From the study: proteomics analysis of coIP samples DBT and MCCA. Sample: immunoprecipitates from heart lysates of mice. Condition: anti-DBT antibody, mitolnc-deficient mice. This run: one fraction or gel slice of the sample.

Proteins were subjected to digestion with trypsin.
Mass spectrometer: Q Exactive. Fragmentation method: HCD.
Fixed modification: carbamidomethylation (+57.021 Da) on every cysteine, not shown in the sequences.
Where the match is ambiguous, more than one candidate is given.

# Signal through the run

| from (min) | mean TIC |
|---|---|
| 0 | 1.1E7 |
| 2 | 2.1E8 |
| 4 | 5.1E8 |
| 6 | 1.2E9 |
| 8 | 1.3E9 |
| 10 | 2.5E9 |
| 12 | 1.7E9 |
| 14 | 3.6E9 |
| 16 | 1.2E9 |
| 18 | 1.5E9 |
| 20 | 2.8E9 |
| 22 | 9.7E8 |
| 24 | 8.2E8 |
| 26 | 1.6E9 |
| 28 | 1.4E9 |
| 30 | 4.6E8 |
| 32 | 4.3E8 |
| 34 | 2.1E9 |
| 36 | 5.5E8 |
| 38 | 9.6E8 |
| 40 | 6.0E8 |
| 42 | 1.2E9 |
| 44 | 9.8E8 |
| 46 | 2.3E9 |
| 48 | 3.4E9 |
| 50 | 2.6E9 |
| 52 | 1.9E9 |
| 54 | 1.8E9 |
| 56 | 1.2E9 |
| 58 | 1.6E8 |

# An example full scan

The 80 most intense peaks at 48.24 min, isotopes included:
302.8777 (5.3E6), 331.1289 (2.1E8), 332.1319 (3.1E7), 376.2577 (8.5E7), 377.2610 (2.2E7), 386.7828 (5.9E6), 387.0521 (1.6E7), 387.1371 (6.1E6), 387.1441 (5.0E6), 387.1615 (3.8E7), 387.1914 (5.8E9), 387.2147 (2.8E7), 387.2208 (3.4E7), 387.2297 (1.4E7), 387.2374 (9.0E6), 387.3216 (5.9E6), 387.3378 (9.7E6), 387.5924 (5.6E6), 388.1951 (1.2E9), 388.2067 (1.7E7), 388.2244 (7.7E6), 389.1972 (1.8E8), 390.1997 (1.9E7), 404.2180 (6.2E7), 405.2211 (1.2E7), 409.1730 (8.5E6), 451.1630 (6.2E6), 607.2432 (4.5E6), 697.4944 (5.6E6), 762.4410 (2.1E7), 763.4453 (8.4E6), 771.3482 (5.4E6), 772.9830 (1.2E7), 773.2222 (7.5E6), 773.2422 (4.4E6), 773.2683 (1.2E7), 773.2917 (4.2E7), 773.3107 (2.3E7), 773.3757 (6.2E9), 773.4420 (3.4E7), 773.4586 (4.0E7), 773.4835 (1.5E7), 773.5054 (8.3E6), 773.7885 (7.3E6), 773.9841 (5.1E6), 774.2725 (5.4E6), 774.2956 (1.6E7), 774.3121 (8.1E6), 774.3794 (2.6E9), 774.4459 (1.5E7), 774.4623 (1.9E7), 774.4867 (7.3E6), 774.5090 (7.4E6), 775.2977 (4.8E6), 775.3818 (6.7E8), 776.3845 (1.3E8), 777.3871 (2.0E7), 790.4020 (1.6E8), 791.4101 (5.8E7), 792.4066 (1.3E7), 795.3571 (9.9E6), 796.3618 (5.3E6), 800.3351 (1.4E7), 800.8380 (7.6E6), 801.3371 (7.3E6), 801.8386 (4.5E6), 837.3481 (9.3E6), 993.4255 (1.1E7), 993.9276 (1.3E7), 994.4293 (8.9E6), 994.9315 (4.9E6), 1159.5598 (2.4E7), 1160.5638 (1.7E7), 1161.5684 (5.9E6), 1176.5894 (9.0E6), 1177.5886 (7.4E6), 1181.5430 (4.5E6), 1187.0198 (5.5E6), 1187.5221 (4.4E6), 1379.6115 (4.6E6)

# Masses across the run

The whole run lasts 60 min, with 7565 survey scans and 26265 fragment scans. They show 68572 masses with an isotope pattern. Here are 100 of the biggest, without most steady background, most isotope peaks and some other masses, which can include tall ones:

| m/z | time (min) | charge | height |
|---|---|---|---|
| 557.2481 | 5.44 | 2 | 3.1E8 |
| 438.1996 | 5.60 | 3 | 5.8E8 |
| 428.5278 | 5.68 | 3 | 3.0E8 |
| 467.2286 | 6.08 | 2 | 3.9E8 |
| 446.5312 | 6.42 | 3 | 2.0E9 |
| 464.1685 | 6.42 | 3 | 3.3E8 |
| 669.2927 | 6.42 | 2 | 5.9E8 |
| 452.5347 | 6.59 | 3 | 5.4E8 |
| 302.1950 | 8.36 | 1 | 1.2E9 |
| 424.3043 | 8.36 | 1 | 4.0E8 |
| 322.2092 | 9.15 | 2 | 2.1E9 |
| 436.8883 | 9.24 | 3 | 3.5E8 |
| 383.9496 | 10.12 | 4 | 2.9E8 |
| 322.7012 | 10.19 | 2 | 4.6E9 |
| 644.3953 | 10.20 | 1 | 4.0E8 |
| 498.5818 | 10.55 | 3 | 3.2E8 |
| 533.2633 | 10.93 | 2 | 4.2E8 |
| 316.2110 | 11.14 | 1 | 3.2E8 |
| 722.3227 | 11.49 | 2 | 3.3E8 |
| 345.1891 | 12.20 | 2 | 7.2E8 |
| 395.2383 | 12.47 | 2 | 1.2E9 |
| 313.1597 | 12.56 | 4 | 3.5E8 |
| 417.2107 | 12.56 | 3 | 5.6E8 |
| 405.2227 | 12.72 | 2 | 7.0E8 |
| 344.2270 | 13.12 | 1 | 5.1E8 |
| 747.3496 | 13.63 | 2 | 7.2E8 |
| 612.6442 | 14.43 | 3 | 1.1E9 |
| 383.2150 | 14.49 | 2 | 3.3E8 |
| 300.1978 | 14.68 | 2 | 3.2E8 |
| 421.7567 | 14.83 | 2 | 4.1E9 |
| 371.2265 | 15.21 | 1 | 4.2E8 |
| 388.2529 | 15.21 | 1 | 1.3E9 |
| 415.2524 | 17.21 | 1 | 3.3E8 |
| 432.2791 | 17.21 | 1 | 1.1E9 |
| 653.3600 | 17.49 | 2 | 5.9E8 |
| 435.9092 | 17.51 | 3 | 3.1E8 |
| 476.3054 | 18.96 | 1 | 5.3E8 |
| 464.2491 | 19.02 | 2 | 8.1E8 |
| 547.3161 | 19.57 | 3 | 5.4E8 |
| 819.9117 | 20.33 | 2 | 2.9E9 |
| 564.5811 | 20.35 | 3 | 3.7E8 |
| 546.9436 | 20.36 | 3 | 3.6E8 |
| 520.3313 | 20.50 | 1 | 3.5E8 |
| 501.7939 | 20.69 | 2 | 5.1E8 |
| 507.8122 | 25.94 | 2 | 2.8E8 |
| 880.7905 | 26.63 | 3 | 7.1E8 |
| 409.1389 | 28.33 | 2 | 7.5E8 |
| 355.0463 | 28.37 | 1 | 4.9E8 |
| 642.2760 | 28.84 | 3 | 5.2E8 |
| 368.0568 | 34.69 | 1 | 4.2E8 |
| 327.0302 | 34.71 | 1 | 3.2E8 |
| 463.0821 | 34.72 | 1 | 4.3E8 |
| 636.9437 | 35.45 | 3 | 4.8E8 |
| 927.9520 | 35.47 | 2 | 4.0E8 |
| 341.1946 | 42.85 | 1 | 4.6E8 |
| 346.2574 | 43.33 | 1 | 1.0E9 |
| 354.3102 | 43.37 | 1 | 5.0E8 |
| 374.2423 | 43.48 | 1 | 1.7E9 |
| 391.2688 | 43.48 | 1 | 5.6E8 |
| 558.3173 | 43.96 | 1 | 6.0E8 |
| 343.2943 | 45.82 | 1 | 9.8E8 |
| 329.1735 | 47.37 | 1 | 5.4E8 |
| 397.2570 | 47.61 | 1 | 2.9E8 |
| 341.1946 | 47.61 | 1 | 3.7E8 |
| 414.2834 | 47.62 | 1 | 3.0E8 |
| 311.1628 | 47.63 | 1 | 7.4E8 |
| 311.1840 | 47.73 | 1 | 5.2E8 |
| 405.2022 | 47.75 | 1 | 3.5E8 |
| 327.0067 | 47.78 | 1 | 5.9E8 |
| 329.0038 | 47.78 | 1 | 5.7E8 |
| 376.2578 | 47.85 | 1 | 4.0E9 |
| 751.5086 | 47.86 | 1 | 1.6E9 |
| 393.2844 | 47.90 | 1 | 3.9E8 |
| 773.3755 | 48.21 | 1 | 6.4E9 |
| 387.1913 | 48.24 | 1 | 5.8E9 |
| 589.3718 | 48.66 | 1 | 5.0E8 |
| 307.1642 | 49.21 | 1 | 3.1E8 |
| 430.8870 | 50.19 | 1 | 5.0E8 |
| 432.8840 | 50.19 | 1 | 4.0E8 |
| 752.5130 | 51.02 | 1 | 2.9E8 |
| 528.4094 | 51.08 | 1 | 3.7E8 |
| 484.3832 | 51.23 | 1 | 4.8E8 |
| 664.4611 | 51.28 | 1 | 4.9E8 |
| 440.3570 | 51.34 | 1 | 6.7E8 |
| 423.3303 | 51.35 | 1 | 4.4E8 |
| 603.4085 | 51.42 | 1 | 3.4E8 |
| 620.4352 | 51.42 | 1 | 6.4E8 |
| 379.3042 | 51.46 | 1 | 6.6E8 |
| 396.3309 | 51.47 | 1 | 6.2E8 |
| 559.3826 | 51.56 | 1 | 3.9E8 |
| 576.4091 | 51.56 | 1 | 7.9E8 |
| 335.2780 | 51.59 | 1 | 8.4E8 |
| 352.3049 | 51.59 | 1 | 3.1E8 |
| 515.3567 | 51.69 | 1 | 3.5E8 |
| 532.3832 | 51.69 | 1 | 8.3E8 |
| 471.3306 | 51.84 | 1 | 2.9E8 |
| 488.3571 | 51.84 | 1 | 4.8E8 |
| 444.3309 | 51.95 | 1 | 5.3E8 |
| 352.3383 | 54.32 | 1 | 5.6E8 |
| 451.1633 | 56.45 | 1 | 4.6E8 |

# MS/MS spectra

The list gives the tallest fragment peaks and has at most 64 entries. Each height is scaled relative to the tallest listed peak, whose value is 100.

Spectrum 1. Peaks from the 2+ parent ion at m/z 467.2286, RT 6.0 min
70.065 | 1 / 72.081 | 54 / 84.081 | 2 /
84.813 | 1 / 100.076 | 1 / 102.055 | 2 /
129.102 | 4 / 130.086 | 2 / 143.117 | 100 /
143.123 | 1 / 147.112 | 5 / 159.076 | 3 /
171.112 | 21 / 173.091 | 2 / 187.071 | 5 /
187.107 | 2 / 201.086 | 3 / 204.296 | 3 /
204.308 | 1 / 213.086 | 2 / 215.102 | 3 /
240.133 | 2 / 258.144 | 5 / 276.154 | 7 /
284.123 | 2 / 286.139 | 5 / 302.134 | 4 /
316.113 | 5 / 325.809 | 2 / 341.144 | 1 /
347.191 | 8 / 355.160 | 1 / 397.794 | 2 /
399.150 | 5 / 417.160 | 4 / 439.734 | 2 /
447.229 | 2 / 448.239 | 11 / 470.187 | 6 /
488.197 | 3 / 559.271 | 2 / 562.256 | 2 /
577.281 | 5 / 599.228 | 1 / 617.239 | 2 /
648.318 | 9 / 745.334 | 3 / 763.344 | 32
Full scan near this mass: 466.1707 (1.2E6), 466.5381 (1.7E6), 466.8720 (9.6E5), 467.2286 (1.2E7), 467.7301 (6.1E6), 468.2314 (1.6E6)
Assignment: AVDAETAEK (99%)
From: Immunoglobulin G-binding protein G (spg, P06654, Streptococcus sp.), a common contaminant
Fragment matches:
- immonium V, 72.081
- immonium K-NH3, 84.081
- immonium E, 102.055
- y1-H2O, 129.102
- y1-NH3, 130.086
- a2, 143.117
- y1, 147.112
- int. DA-CO, 159.076
- b2, 171.112
- int. TA, 173.091
- int. DA, 187.071
- int. VD-CO, 187.107
- int. AE, 201.086
- int. VD, 215.102
- a3, 258.144
- y2, 276.154
- int. AET-H2O, 284.123
- b3, 286.139
- int. AET, 302.134
- int. DAE, 316.113
- y3, 347.191
- int. DAET, 417.160
- y4, 448.239
- y5-H2O, 559.271
- y5, 577.281
- y6, 648.318
- y7-H2O, 745.334
- y7, 763.344

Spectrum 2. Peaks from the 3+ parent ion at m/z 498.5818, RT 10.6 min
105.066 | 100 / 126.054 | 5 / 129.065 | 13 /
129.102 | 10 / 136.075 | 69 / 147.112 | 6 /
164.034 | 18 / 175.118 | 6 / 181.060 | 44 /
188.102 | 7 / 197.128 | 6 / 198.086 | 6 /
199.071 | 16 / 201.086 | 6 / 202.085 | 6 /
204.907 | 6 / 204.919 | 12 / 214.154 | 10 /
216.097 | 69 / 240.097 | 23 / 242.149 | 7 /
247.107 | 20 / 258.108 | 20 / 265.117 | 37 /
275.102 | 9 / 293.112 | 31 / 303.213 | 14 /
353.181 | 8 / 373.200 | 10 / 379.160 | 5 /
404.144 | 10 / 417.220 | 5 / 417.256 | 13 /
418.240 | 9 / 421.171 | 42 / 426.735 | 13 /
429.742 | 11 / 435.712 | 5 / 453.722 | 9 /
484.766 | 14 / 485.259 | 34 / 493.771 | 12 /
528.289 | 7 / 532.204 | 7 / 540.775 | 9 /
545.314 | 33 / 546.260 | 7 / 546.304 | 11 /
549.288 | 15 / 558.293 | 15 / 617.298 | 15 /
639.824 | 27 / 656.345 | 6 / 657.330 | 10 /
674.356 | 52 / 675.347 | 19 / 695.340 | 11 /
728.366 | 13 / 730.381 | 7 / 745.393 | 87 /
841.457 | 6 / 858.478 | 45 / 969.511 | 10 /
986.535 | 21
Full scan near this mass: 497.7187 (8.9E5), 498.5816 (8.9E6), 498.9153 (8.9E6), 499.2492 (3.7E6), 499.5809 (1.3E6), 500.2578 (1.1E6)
Assignment: SQYEQLAEQNRK (99%)
From: Keratin, type I cytoskeletal 10 (KRT10, P13645, Homo sapiens) (or a close relative), a common contaminant
Fragment matches:
- y1-H2O, 129.102
- immonium Y, 136.075
- y1, 147.112
- a2, 188.102
- b2-H2O, 198.086
- b2-NH3, 199.071
- int. AE, 201.086
- int. QL-CO, 214.154
- b2, 216.097
- int. EQ-H2O, 240.097
- int. QL, 242.149
- int. EQ, 258.108
- int. YE-CO, 265.117
- int. YE-H2O, 275.102
- int. YE, 293.112
- y2, 303.213
- y6²⁺, 373.200
- b3, 379.160
- y3, 417.256
- int. QYE, 421.171
- y7²⁺, 429.742
- y8-H2O²⁺, 484.766
- y8-NH3²⁺, 485.259
- y8²⁺, 493.771
- y4-NH3, 528.289
- y4, 545.314
- y9-H2O²⁺, 549.288
- y9²⁺, 558.293
- y10²⁺, 639.824
- y5-H2O, 656.345
- y5-NH3, 657.330
- y5, 674.356
- y11-NH3²⁺, 695.340
- y6-NH3, 728.366
- y6, 745.393
- y7-NH3, 841.457
- y7, 858.478
- y8-NH3, 969.511
- y8, 986.535

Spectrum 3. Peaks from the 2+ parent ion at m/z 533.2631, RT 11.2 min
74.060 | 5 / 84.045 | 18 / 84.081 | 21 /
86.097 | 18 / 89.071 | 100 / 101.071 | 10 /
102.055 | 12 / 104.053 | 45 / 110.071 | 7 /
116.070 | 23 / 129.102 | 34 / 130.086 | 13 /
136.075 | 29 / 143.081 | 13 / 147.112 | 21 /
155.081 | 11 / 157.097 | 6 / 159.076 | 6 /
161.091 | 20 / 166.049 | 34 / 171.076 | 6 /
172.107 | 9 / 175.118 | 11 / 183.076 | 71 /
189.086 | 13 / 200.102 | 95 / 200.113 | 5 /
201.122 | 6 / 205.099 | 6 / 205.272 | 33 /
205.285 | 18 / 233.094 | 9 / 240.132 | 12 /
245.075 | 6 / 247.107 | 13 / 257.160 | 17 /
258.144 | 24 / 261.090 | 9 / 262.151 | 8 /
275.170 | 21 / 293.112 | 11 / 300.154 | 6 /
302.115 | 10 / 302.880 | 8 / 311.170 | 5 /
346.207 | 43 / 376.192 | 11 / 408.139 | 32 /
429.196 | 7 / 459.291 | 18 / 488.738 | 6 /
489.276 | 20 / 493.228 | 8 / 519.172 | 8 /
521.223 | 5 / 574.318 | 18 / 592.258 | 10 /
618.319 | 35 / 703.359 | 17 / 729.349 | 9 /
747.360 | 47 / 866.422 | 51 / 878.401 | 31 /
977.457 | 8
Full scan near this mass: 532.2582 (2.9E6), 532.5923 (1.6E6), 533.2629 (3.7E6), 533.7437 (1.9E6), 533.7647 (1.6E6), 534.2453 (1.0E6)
Assignment: AQYEDIAQK (99%)
From: Keratin, type II cytoskeletal 1 (KRT1, P04264, Homo sapiens) (or a close relative), a common contaminant
Fragment matches:
- immonium E-H2O, 84.045
- immonium K-NH3, 84.081
- immonium L/I, 86.097
- immonium Q, 101.071
- immonium E, 102.055
- y1-H2O, 129.102
- y1-NH3, 130.086
- immonium Y, 136.075
- y1, 147.112
- a2, 172.107
- b2-NH3, 183.076
- b2, 200.102
- y2-H2O, 257.160
- y2-NH3, 258.144
- y2, 275.170
- int. DIA, 300.154
- y3, 346.207
- int. YED, 408.139
- int. EDIA, 429.196
- y4, 459.291
- y8-H2O²⁺, 488.738
- int. YEDI, 521.223
- y5, 574.318
- y6, 703.359
- y7, 866.422
- y8-NH3, 977.457

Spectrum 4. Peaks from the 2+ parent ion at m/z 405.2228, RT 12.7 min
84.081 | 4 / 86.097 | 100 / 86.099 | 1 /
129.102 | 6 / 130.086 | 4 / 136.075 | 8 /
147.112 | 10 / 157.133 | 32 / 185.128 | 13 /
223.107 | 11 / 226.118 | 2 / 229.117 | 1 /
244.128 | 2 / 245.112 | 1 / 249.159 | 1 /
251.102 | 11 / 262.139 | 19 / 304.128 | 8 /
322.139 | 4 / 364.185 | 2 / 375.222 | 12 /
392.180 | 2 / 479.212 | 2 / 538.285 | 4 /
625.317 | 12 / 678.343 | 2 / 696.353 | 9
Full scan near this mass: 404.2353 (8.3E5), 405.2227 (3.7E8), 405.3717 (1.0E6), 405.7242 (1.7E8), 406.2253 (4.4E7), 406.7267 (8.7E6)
Assignment: LASYLDK (99%)
From: Keratin, type I cytoskeletal 9 (KRT9, P35527, Homo sapiens) (or a close relative), a common contaminant
Fragment matches:
- immonium K-NH3, 84.081
- immonium L/I, 86.097
- y1-H2O, 129.102
- y1-NH3, 130.086
- immonium Y, 136.075
- y1, 147.112
- a2, 157.133
- b2, 185.128
- int. SY-CO, 223.107
- int. LD, 229.117
- y2-H2O, 244.128
- y2-NH3, 245.112
- int. SY, 251.102
- y2, 262.139
- int. ASY-H2O, 304.128
- int. ASY, 322.139
- int. SYL, 364.185
- y3, 375.222
- int. YLD, 392.180
- int. SYLD, 479.212
- y4, 538.285
- y5, 625.317
- y6-H2O, 678.343
- y6, 696.353

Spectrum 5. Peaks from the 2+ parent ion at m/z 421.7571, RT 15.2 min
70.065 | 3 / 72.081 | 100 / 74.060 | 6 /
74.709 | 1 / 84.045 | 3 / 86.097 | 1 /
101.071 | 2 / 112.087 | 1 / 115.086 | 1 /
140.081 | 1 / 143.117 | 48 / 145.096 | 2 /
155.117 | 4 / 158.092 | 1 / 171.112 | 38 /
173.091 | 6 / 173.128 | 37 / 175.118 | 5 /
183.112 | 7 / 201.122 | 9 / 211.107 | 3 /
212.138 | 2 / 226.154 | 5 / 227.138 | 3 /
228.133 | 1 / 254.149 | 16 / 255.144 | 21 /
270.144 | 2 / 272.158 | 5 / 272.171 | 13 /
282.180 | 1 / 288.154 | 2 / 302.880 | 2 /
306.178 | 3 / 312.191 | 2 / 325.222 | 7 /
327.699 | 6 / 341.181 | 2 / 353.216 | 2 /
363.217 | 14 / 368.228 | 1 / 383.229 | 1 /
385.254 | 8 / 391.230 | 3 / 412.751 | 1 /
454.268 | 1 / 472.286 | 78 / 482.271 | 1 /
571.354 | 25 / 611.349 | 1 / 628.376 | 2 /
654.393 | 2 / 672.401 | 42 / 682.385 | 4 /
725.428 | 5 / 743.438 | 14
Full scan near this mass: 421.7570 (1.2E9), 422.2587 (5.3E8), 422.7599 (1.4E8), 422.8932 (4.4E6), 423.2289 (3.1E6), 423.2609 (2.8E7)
Assignment: VATVSLPR (99%)
From: Trypsin (P00761, Sus scrofa), a common contaminant
Fragment matches:
- immonium P, 70.065
- immonium V, 72.081
- immonium T, 74.060
- immonium L/I, 86.097
- immonium R-NH3, 112.087
- a2, 143.117
- int. AT-CO, 145.096
- y1-NH3, 158.092
- b2, 171.112
- int. AT, 173.091
- int. TV-CO, 173.128
- y1, 175.118
- int. TV-H2O, 183.112
- int. TV, 201.122
- y4-NH3²⁺, 228.133
- b3-H2O, 254.149
- y2-NH3, 255.144
- int. TVS-H2O, 270.144
- b3, 272.158
- y2, 272.171
- int. TVS, 288.154
- y6-H2O²⁺, 327.699
- b4-H2O, 353.216
- y7-H2O²⁺, 363.217
- y3-NH3, 368.228
- y3, 385.254
- precursor-H2O²⁺, 412.751
- y4, 472.286
- y6-H2O, 654.393
- y6, 672.401
- y7-H2O, 725.428
- y7, 743.438

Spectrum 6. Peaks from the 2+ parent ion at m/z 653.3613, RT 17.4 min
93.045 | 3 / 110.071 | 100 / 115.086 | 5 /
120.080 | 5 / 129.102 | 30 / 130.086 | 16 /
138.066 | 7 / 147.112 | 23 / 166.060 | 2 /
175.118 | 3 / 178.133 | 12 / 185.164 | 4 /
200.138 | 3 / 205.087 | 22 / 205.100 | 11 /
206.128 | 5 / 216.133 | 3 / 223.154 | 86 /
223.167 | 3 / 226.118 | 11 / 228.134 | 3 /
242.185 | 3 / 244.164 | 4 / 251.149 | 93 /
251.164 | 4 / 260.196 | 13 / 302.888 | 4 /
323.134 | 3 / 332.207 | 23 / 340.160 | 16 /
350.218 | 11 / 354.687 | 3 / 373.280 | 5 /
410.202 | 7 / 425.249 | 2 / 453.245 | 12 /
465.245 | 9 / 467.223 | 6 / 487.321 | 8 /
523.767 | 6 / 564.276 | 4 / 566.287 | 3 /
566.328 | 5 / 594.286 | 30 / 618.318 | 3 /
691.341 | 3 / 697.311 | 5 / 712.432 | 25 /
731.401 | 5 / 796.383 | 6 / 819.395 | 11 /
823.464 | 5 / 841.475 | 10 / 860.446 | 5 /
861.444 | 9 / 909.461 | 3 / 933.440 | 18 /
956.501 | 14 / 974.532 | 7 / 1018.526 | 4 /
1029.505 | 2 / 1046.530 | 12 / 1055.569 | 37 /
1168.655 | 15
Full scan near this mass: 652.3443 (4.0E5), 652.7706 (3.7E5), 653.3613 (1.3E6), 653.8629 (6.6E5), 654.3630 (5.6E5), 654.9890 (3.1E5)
Assignment: HLVDEPQNLIK (99%)
From: Albumin (ALB, P02769, Bos taurus), a common contaminant
Fragment matches:
- immonium H, 110.071
- y1-H2O, 129.102
- y1-NH3, 130.086
- y1, 147.112
- int. NL-CO, 200.138
- a2, 223.154
- int. PQ, 226.118
- int. NL, 228.134
- y2-H2O, 242.185
- b2, 251.149
- y2, 260.196
- b3-H2O, 332.207
- int. PQN, 340.160
- b3, 350.218
- y3, 373.280
- b7²⁺, 410.202
- int. PQNL, 453.245
- b4, 465.245
- b8²⁺, 467.223
- y4, 487.321
- b9²⁺, 523.767
- int. PQNLI, 566.328
- b5, 594.286
- b6, 691.341
- y6, 712.432
- b7, 819.395
- y7-H2O, 823.464
- y7, 841.475
- b8, 933.440
- y8, 956.501
- a9, 1018.526
- b9-NH3, 1029.505
- b9, 1046.530
- y9, 1055.569
- y10, 1168.655

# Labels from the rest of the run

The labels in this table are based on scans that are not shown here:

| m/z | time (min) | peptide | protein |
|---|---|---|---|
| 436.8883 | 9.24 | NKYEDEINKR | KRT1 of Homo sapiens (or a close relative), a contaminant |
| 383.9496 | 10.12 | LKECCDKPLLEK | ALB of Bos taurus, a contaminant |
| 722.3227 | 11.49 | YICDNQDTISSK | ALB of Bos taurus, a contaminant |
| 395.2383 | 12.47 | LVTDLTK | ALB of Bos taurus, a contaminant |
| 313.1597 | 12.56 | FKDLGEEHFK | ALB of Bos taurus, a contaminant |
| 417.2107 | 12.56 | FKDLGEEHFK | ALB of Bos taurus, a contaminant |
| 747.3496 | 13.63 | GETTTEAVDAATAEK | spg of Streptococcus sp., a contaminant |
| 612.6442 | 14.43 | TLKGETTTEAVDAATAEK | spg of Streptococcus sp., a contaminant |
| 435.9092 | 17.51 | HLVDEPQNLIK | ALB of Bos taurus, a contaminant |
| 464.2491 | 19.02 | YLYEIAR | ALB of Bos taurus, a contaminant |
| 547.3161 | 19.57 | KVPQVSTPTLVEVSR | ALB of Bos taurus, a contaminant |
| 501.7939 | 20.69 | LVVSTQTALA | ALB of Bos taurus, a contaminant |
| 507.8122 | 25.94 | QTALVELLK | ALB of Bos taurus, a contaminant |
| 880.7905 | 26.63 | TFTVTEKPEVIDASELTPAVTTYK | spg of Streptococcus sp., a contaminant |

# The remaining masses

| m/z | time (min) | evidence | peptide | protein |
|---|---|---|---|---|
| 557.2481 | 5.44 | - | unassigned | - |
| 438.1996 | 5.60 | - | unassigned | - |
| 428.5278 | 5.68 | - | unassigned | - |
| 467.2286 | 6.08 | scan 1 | AVDAETAEK | spg of Streptococcus sp., a contaminant |
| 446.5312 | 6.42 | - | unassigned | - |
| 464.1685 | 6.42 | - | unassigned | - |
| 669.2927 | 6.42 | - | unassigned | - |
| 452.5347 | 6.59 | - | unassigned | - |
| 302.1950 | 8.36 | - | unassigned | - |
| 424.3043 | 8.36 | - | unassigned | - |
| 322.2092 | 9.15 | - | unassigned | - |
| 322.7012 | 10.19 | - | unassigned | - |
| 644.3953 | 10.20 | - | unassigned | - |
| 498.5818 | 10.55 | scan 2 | SQYEQLAEQNRK | KRT10 of Homo sapiens (or a close relative), a contaminant |
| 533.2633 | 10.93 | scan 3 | AQYEDIAQK | KRT1 of Homo sapiens (or a close relative), a contaminant |
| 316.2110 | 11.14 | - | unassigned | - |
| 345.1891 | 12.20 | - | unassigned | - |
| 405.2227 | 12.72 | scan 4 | LASYLDK | KRT9 of Homo sapiens (or a close relative), a contaminant |
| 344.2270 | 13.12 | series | likely an ethoxylated polymer, one of a series 44.026 Da apart in neutral mass | - |
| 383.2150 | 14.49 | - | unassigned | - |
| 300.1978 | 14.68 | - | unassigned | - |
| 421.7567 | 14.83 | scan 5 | VATVSLPR | Trypsin (P00761) of Sus scrofa, a contaminant |
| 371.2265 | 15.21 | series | likely an ethoxylated polymer, one of a series 44.026 Da apart in neutral mass | - |
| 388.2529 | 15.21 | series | likely an ethoxylated polymer, one of a series 44.026 Da apart in neutral mass | - |
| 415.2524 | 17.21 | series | likely an ethoxylated polymer, one of a series 44.026 Da apart in neutral mass | - |
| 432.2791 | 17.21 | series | likely an ethoxylated polymer, one of a series 44.026 Da apart in neutral mass | - |
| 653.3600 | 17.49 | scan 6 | HLVDEPQNLIK | ALB of Bos taurus, a contaminant |
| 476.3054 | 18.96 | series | likely an ethoxylated polymer, one of a series 44.026 Da apart in neutral mass | - |
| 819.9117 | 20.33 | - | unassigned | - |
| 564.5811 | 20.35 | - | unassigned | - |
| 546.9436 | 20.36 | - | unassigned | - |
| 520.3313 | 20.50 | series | likely an ethoxylated polymer, one of a series 44.026 Da apart in neutral mass | - |
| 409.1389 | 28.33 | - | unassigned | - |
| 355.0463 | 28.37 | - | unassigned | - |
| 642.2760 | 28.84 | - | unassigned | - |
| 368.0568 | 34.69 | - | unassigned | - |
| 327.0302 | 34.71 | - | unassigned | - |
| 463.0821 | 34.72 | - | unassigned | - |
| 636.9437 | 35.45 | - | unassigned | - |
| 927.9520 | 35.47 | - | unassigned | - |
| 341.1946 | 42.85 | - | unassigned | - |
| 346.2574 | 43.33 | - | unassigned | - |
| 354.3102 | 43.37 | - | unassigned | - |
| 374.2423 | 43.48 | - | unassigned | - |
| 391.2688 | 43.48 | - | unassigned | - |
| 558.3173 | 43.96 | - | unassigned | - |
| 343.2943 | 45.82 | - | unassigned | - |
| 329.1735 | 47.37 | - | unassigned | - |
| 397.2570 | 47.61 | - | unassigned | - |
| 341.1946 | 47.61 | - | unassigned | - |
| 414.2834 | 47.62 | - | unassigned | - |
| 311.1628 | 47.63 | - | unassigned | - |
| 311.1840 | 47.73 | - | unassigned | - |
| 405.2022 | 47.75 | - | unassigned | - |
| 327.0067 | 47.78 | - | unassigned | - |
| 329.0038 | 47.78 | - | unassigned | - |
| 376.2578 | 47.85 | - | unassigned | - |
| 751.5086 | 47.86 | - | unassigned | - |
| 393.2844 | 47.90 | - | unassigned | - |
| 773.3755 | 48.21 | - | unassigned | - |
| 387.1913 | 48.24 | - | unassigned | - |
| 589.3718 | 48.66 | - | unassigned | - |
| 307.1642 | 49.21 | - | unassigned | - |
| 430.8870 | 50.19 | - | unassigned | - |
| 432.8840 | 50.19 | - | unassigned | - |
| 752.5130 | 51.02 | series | likely an ethoxylated polymer, one of a series 44.026 Da apart in neutral mass | - |
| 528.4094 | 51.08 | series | likely an ethoxylated polymer, one of a series 44.026 Da apart in neutral mass | - |
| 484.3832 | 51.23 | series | likely an ethoxylated polymer, one of a series 44.026 Da apart in neutral mass | - |
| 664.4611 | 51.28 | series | likely an ethoxylated polymer, one of a series 44.026 Da apart in neutral mass | - |
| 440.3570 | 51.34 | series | likely an ethoxylated polymer, one of a series 44.026 Da apart in neutral mass | - |
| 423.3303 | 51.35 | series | likely an ethoxylated polymer, one of a series 44.026 Da apart in neutral mass | - |
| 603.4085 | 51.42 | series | likely an ethoxylated polymer, one of a series 44.026 Da apart in neutral mass | - |
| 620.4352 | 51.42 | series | likely an ethoxylated polymer, one of a series 44.026 Da apart in neutral mass | - |
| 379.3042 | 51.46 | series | likely an ethoxylated polymer, one of a series 44.026 Da apart in neutral mass | - |
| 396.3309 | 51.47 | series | likely an ethoxylated polymer, one of a series 44.026 Da apart in neutral mass | - |
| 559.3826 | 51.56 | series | likely an ethoxylated polymer, one of a series 44.026 Da apart in neutral mass | - |
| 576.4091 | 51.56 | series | likely an ethoxylated polymer, one of a series 44.026 Da apart in neutral mass | - |
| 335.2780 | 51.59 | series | likely an ethoxylated polymer, one of a series 44.026 Da apart in neutral mass | - |
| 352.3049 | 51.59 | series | likely an ethoxylated polymer, one of a series 44.026 Da apart in neutral mass | - |
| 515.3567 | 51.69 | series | likely an ethoxylated polymer, one of a series 44.026 Da apart in neutral mass | - |
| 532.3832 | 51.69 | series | likely an ethoxylated polymer, one of a series 44.026 Da apart in neutral mass | - |
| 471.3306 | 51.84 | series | likely an ethoxylated polymer, one of a series 44.026 Da apart in neutral mass | - |
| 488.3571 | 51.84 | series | likely an ethoxylated polymer, one of a series 44.026 Da apart in neutral mass | - |
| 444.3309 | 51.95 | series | likely an ethoxylated polymer, one of a series 44.026 Da apart in neutral mass | - |
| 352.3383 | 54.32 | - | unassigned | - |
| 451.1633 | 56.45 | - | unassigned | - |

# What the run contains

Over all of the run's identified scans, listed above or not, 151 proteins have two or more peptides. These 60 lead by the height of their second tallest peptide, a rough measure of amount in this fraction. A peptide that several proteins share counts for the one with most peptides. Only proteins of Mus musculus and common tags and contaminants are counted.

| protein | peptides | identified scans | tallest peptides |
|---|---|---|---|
| Albumin (ALB, P02769, Bos taurus), a common contaminant | 79 | 405 | 1.2E9 8.1E8 7.7E8 |
| Immunoglobulin G-binding protein G (spg, P06654, Streptococcus sp.), a common contaminant | 40 | 327 | 1.1E9 7.2E8 7.1E8 |
| Keratin, type II cytoskeletal 1 (KRT1, P04264, Homo sapiens), a common contaminant | 60 | 251 | 4.2E8 3.9E8 3.6E8 |
| Keratin, type I cytoskeletal 10 (KRT10, P13645, Homo sapiens), a common contaminant | 41 | 151 | 3.2E8 2.7E8 2.6E8 |
| Keratin, type I cytoskeletal 9 (KRT9, P35527, Homo sapiens), a common contaminant | 38 | 116 | 7.0E8 2.1E8 1.7E8 |
| Keratin, type II cytoskeletal 2 epidermal (KRT2, P35908, Homo sapiens), a common contaminant | 40 | 88 | 1.8E8 1.4E8 1.2E8 |
| Trypsin (P00761, Sus scrofa), a common contaminant | 8 | 57 | 4.1E9 3.5E7 1.2E7 |
| ADP/ATP translocase 1 (Slc25a4, P48962) | 19 | 26 | 4.9E7 3.3E7 1.9E7 |
| Keratin, type II cytoskeletal 5 (KRT5, P13647, Homo sapiens), a common contaminant | 25 | 39 | 3.2E7 3.1E7 3.0E7 |
| Myosin-6 (Myh6, Q02566) | 114 | 174 | 2.9E7 2.8E7 2.4E7 |
| Basement membrane-specific heparan sulfate proteoglycan core protein (Hspg2, Q05793) | 106 | 150 | 3.0E7 2.1E7 1.5E7 |
| Keratin, type I cytoskeletal 16 (KRT16, P08779, Homo sapiens), a common contaminant | 20 | 25 | 2.8E7 2.1E7 1.9E7 |
| Collagen alpha-1(III) chain (Col3a1, P08121) | 13 | 13 | 2.3E7 2.1E7 6.9E6 |
| Albumin (ALB, P02768, Homo sapiens), a common contaminant | 6 | 8 | 1.9E7 1.6E7 3.6E6 |
| Titin (Ttn, A2ASS6) | 758 | 894 | 1.6E7 1.5E7 1.5E7 |
| Laminin subunit alpha-2 (Lama2, Q60675) | 57 | 71 | 1.9E7 1.5E7 1.2E7 |
| Collagen alpha-1(IV) chain (Col4a1, P02463) | 10 | 13 | 1.6E7 1.5E7 8.6E6 |
| ATP synthase F(1) complex subunit alpha, mitochondrial (Atp5f1a, Q03265) | 19 | 37 | 1.3E7 1.2E7 7.9E6 |
| Collagen alpha-2(IV) chain (Col4a2, P08122) | 12 | 16 | 1.2E7 1.2E7 7.6E6 |
| Sarcoplasmic/endoplasmic reticulum calcium ATPase 2 (Atp2a2, O55143) | 35 | 63 | 1.1E7 1.1E7 1.0E7 |
| Keratin, type I cytoskeletal 14 (KRT14, P02533, Homo sapiens), a common contaminant | 18 | 32 | 2.0E7 1.1E7 8.5E6 |
| Lipoamide acyltransferase component of branched-chain alpha-keto acid dehydrogenase complex, mitochondrial (Dbt, P53395) | 23 | 42 | 2.1E7 1.0E7 9.9E6 |
| Collagen alpha-1(I) chain (Col1a1, P11087) | 11 | 12 | 1.4E7 1.0E7 8.7E6 |
| Heterogeneous nuclear ribonucleoprotein U (Hnrnpu, Q8VEK3) | 19 | 26 | 1.1E7 8.6E6 7.4E6 |
| Laminin subunit gamma-1 (Lamc1, P02468) | 27 | 33 | 7.9E6 7.5E6 7.4E6 |
| Desmoplakin (Dsp, E9Q557) | 69 | 75 | 7.4E6 7.2E6 4.8E6 |
| Hornerin (HRNR, Q86YZ3, Homo sapiens), a common contaminant | 16 | 22 | 3.9E7 7.1E6 3.7E6 |
| Serotransferrin (TF, Q29443, Bos taurus), a common contaminant | 28 | 31 | 1.4E7 6.4E6 6.2E6 |
| Obscurin (Obscn, A2AAJ9) | 35 | 36 | 6.8E6 6.1E6 3.5E6 |
| Beta-casein (CSN2, P02666, Bos taurus), a common contaminant | 5 | 5 | 6.2E6 6.0E6 1.4E6 |
| ATP synthase F(1) complex catalytic subunit beta, mitochondrial (Atp5f1b, P56480) | 14 | 24 | 1.3E7 5.3E6 3.6E6 |
| Keratin, type II cytoskeletal 6A (KRT6A, P02538, Homo sapiens), a common contaminant | 14 | 16 | 5.2E6 5.2E6 5.0E6 |
| Actin, aortic smooth muscle (Acta2, P62737) (or a close relative) | 11 | 12 | 6.9E6 4.8E6 3.5E6 |
| Laminin subunit beta-2 (Lamb2, Q61292) | 19 | 21 | 5.5E6 4.2E6 2.6E6 |
| Heterogeneous nuclear ribonucleoprotein L (Hnrnpl, Q8R081) | 11 | 14 | 5.5E6 4.2E6 3.4E6 |
| Collagen alpha-2(VI) chain (Col6a2, Q02788) | 10 | 11 | 5.3E6 4.1E6 3.9E6 |
| Collagen alpha-1(XV) chain (Col15a1, O35206) | 11 | 13 | 4.1E6 4.0E6 1.8E6 |
| Stress-70 protein, mitochondrial (Hspa9, P38647) | 10 | 12 | 4.1E6 3.9E6 2.1E6 |
| ATP-dependent RNA helicase A (Dhx9, O70133) | 20 | 23 | 3.8E6 3.8E6 3.7E6 |
| Collagen alpha-2(I) chain (Col1a2, Q01149) | 14 | 15 | 4.0E6 3.8E6 3.7E6 |
| Alpha-1-antiproteinase (SERPINA1, P34955, Bos taurus), a common contaminant | 6 | 6 | 3.5E6 3.4E6 1.4E6 |
| Solute carrier family 25 member 3 (Slc25a3, Q8VEM8) | 5 | 5 | 1.6E7 3.3E6 2.2E6 |
| E3 ubiquitin-protein ligase UBR5 (Ubr5, Q80TP3) | 31 | 31 | 3.7E6 3.2E6 2.6E6 |
| Collagen alpha-1(VI) chain (Col6a1, Q04857) | 6 | 6 | 3.3E6 3.2E6 1.8E6 |
| Cytoplasmic dynein 1 heavy chain 1 (Dync1h1, Q9JHU4) | 60 | 62 | 3.5E6 3.1E6 2.9E6 |
| Trifunctional enzyme subunit alpha, mitochondrial (Hadha, Q8BMS1) | 15 | 18 | 4.3E6 3.1E6 3.0E6 |
| Glyceraldehyde-3-phosphate dehydrogenase (Gapdh, P16858) | 9 | 10 | 5.8E6 3.1E6 2.6E6 |
| Filamin-C (Flnc, Q8VHX6) | 39 | 40 | 4.4E6 3.0E6 2.9E6 |
| Laminin subunit alpha-5 (Lama5, Q61001) | 21 | 21 | 4.0E6 2.9E6 1.8E6 |
| Fibrillin-1 (Fbn1, Q61554) | 12 | 12 | 2.8E6 2.7E6 2.6E6 |
| Myosin-9 (Myh9, Q8VDD5) | 12 | 12 | 3.0E6 2.7E6 1.2E6 |
| Ryanodine receptor 2 (Ryr2, E9Q401) | 55 | 61 | 2.8E6 2.6E6 2.6E6 |
| Fibronectin (Fn1, P11276) | 16 | 16 | 2.7E6 2.6E6 2.6E6 |
| 3-ketoacyl-CoA thiolase, mitochondrial (Acaa2, Q8BWT1) | 9 | 11 | 3.0E6 2.6E6 2.3E6 |
| Glycogen debranching enzyme (Agl, F8VPN4) | 18 | 18 | 2.9E6 2.5E6 2.1E6 |
| Alpha-2-macroglobulin (A2M, Q7SIH1, Bos taurus), a common contaminant | 17 | 18 | 3.9E6 2.5E6 2.1E6 |
| Heterogeneous nuclear ribonucleoproteins A2/B1 (Hnrnpa2b1, O88569) | 6 | 6 | 2.7E6 2.5E6 1.5E6 |
| Filaggrin-2 (FLG2, Q5D862, Homo sapiens), a common contaminant | 5 | 5 | 6.1E6 2.5E6 1.9E6 |
| Laminin subunit beta-1 (Lamb1, P02469) | 17 | 18 | 2.4E6 2.4E6 2.3E6 |
| Keratin, type I cytoskeletal 17 (Krt17, Q9QWL7), a common contaminant | 5 | 7 | 2.7E6 2.4E6 2.1E6 |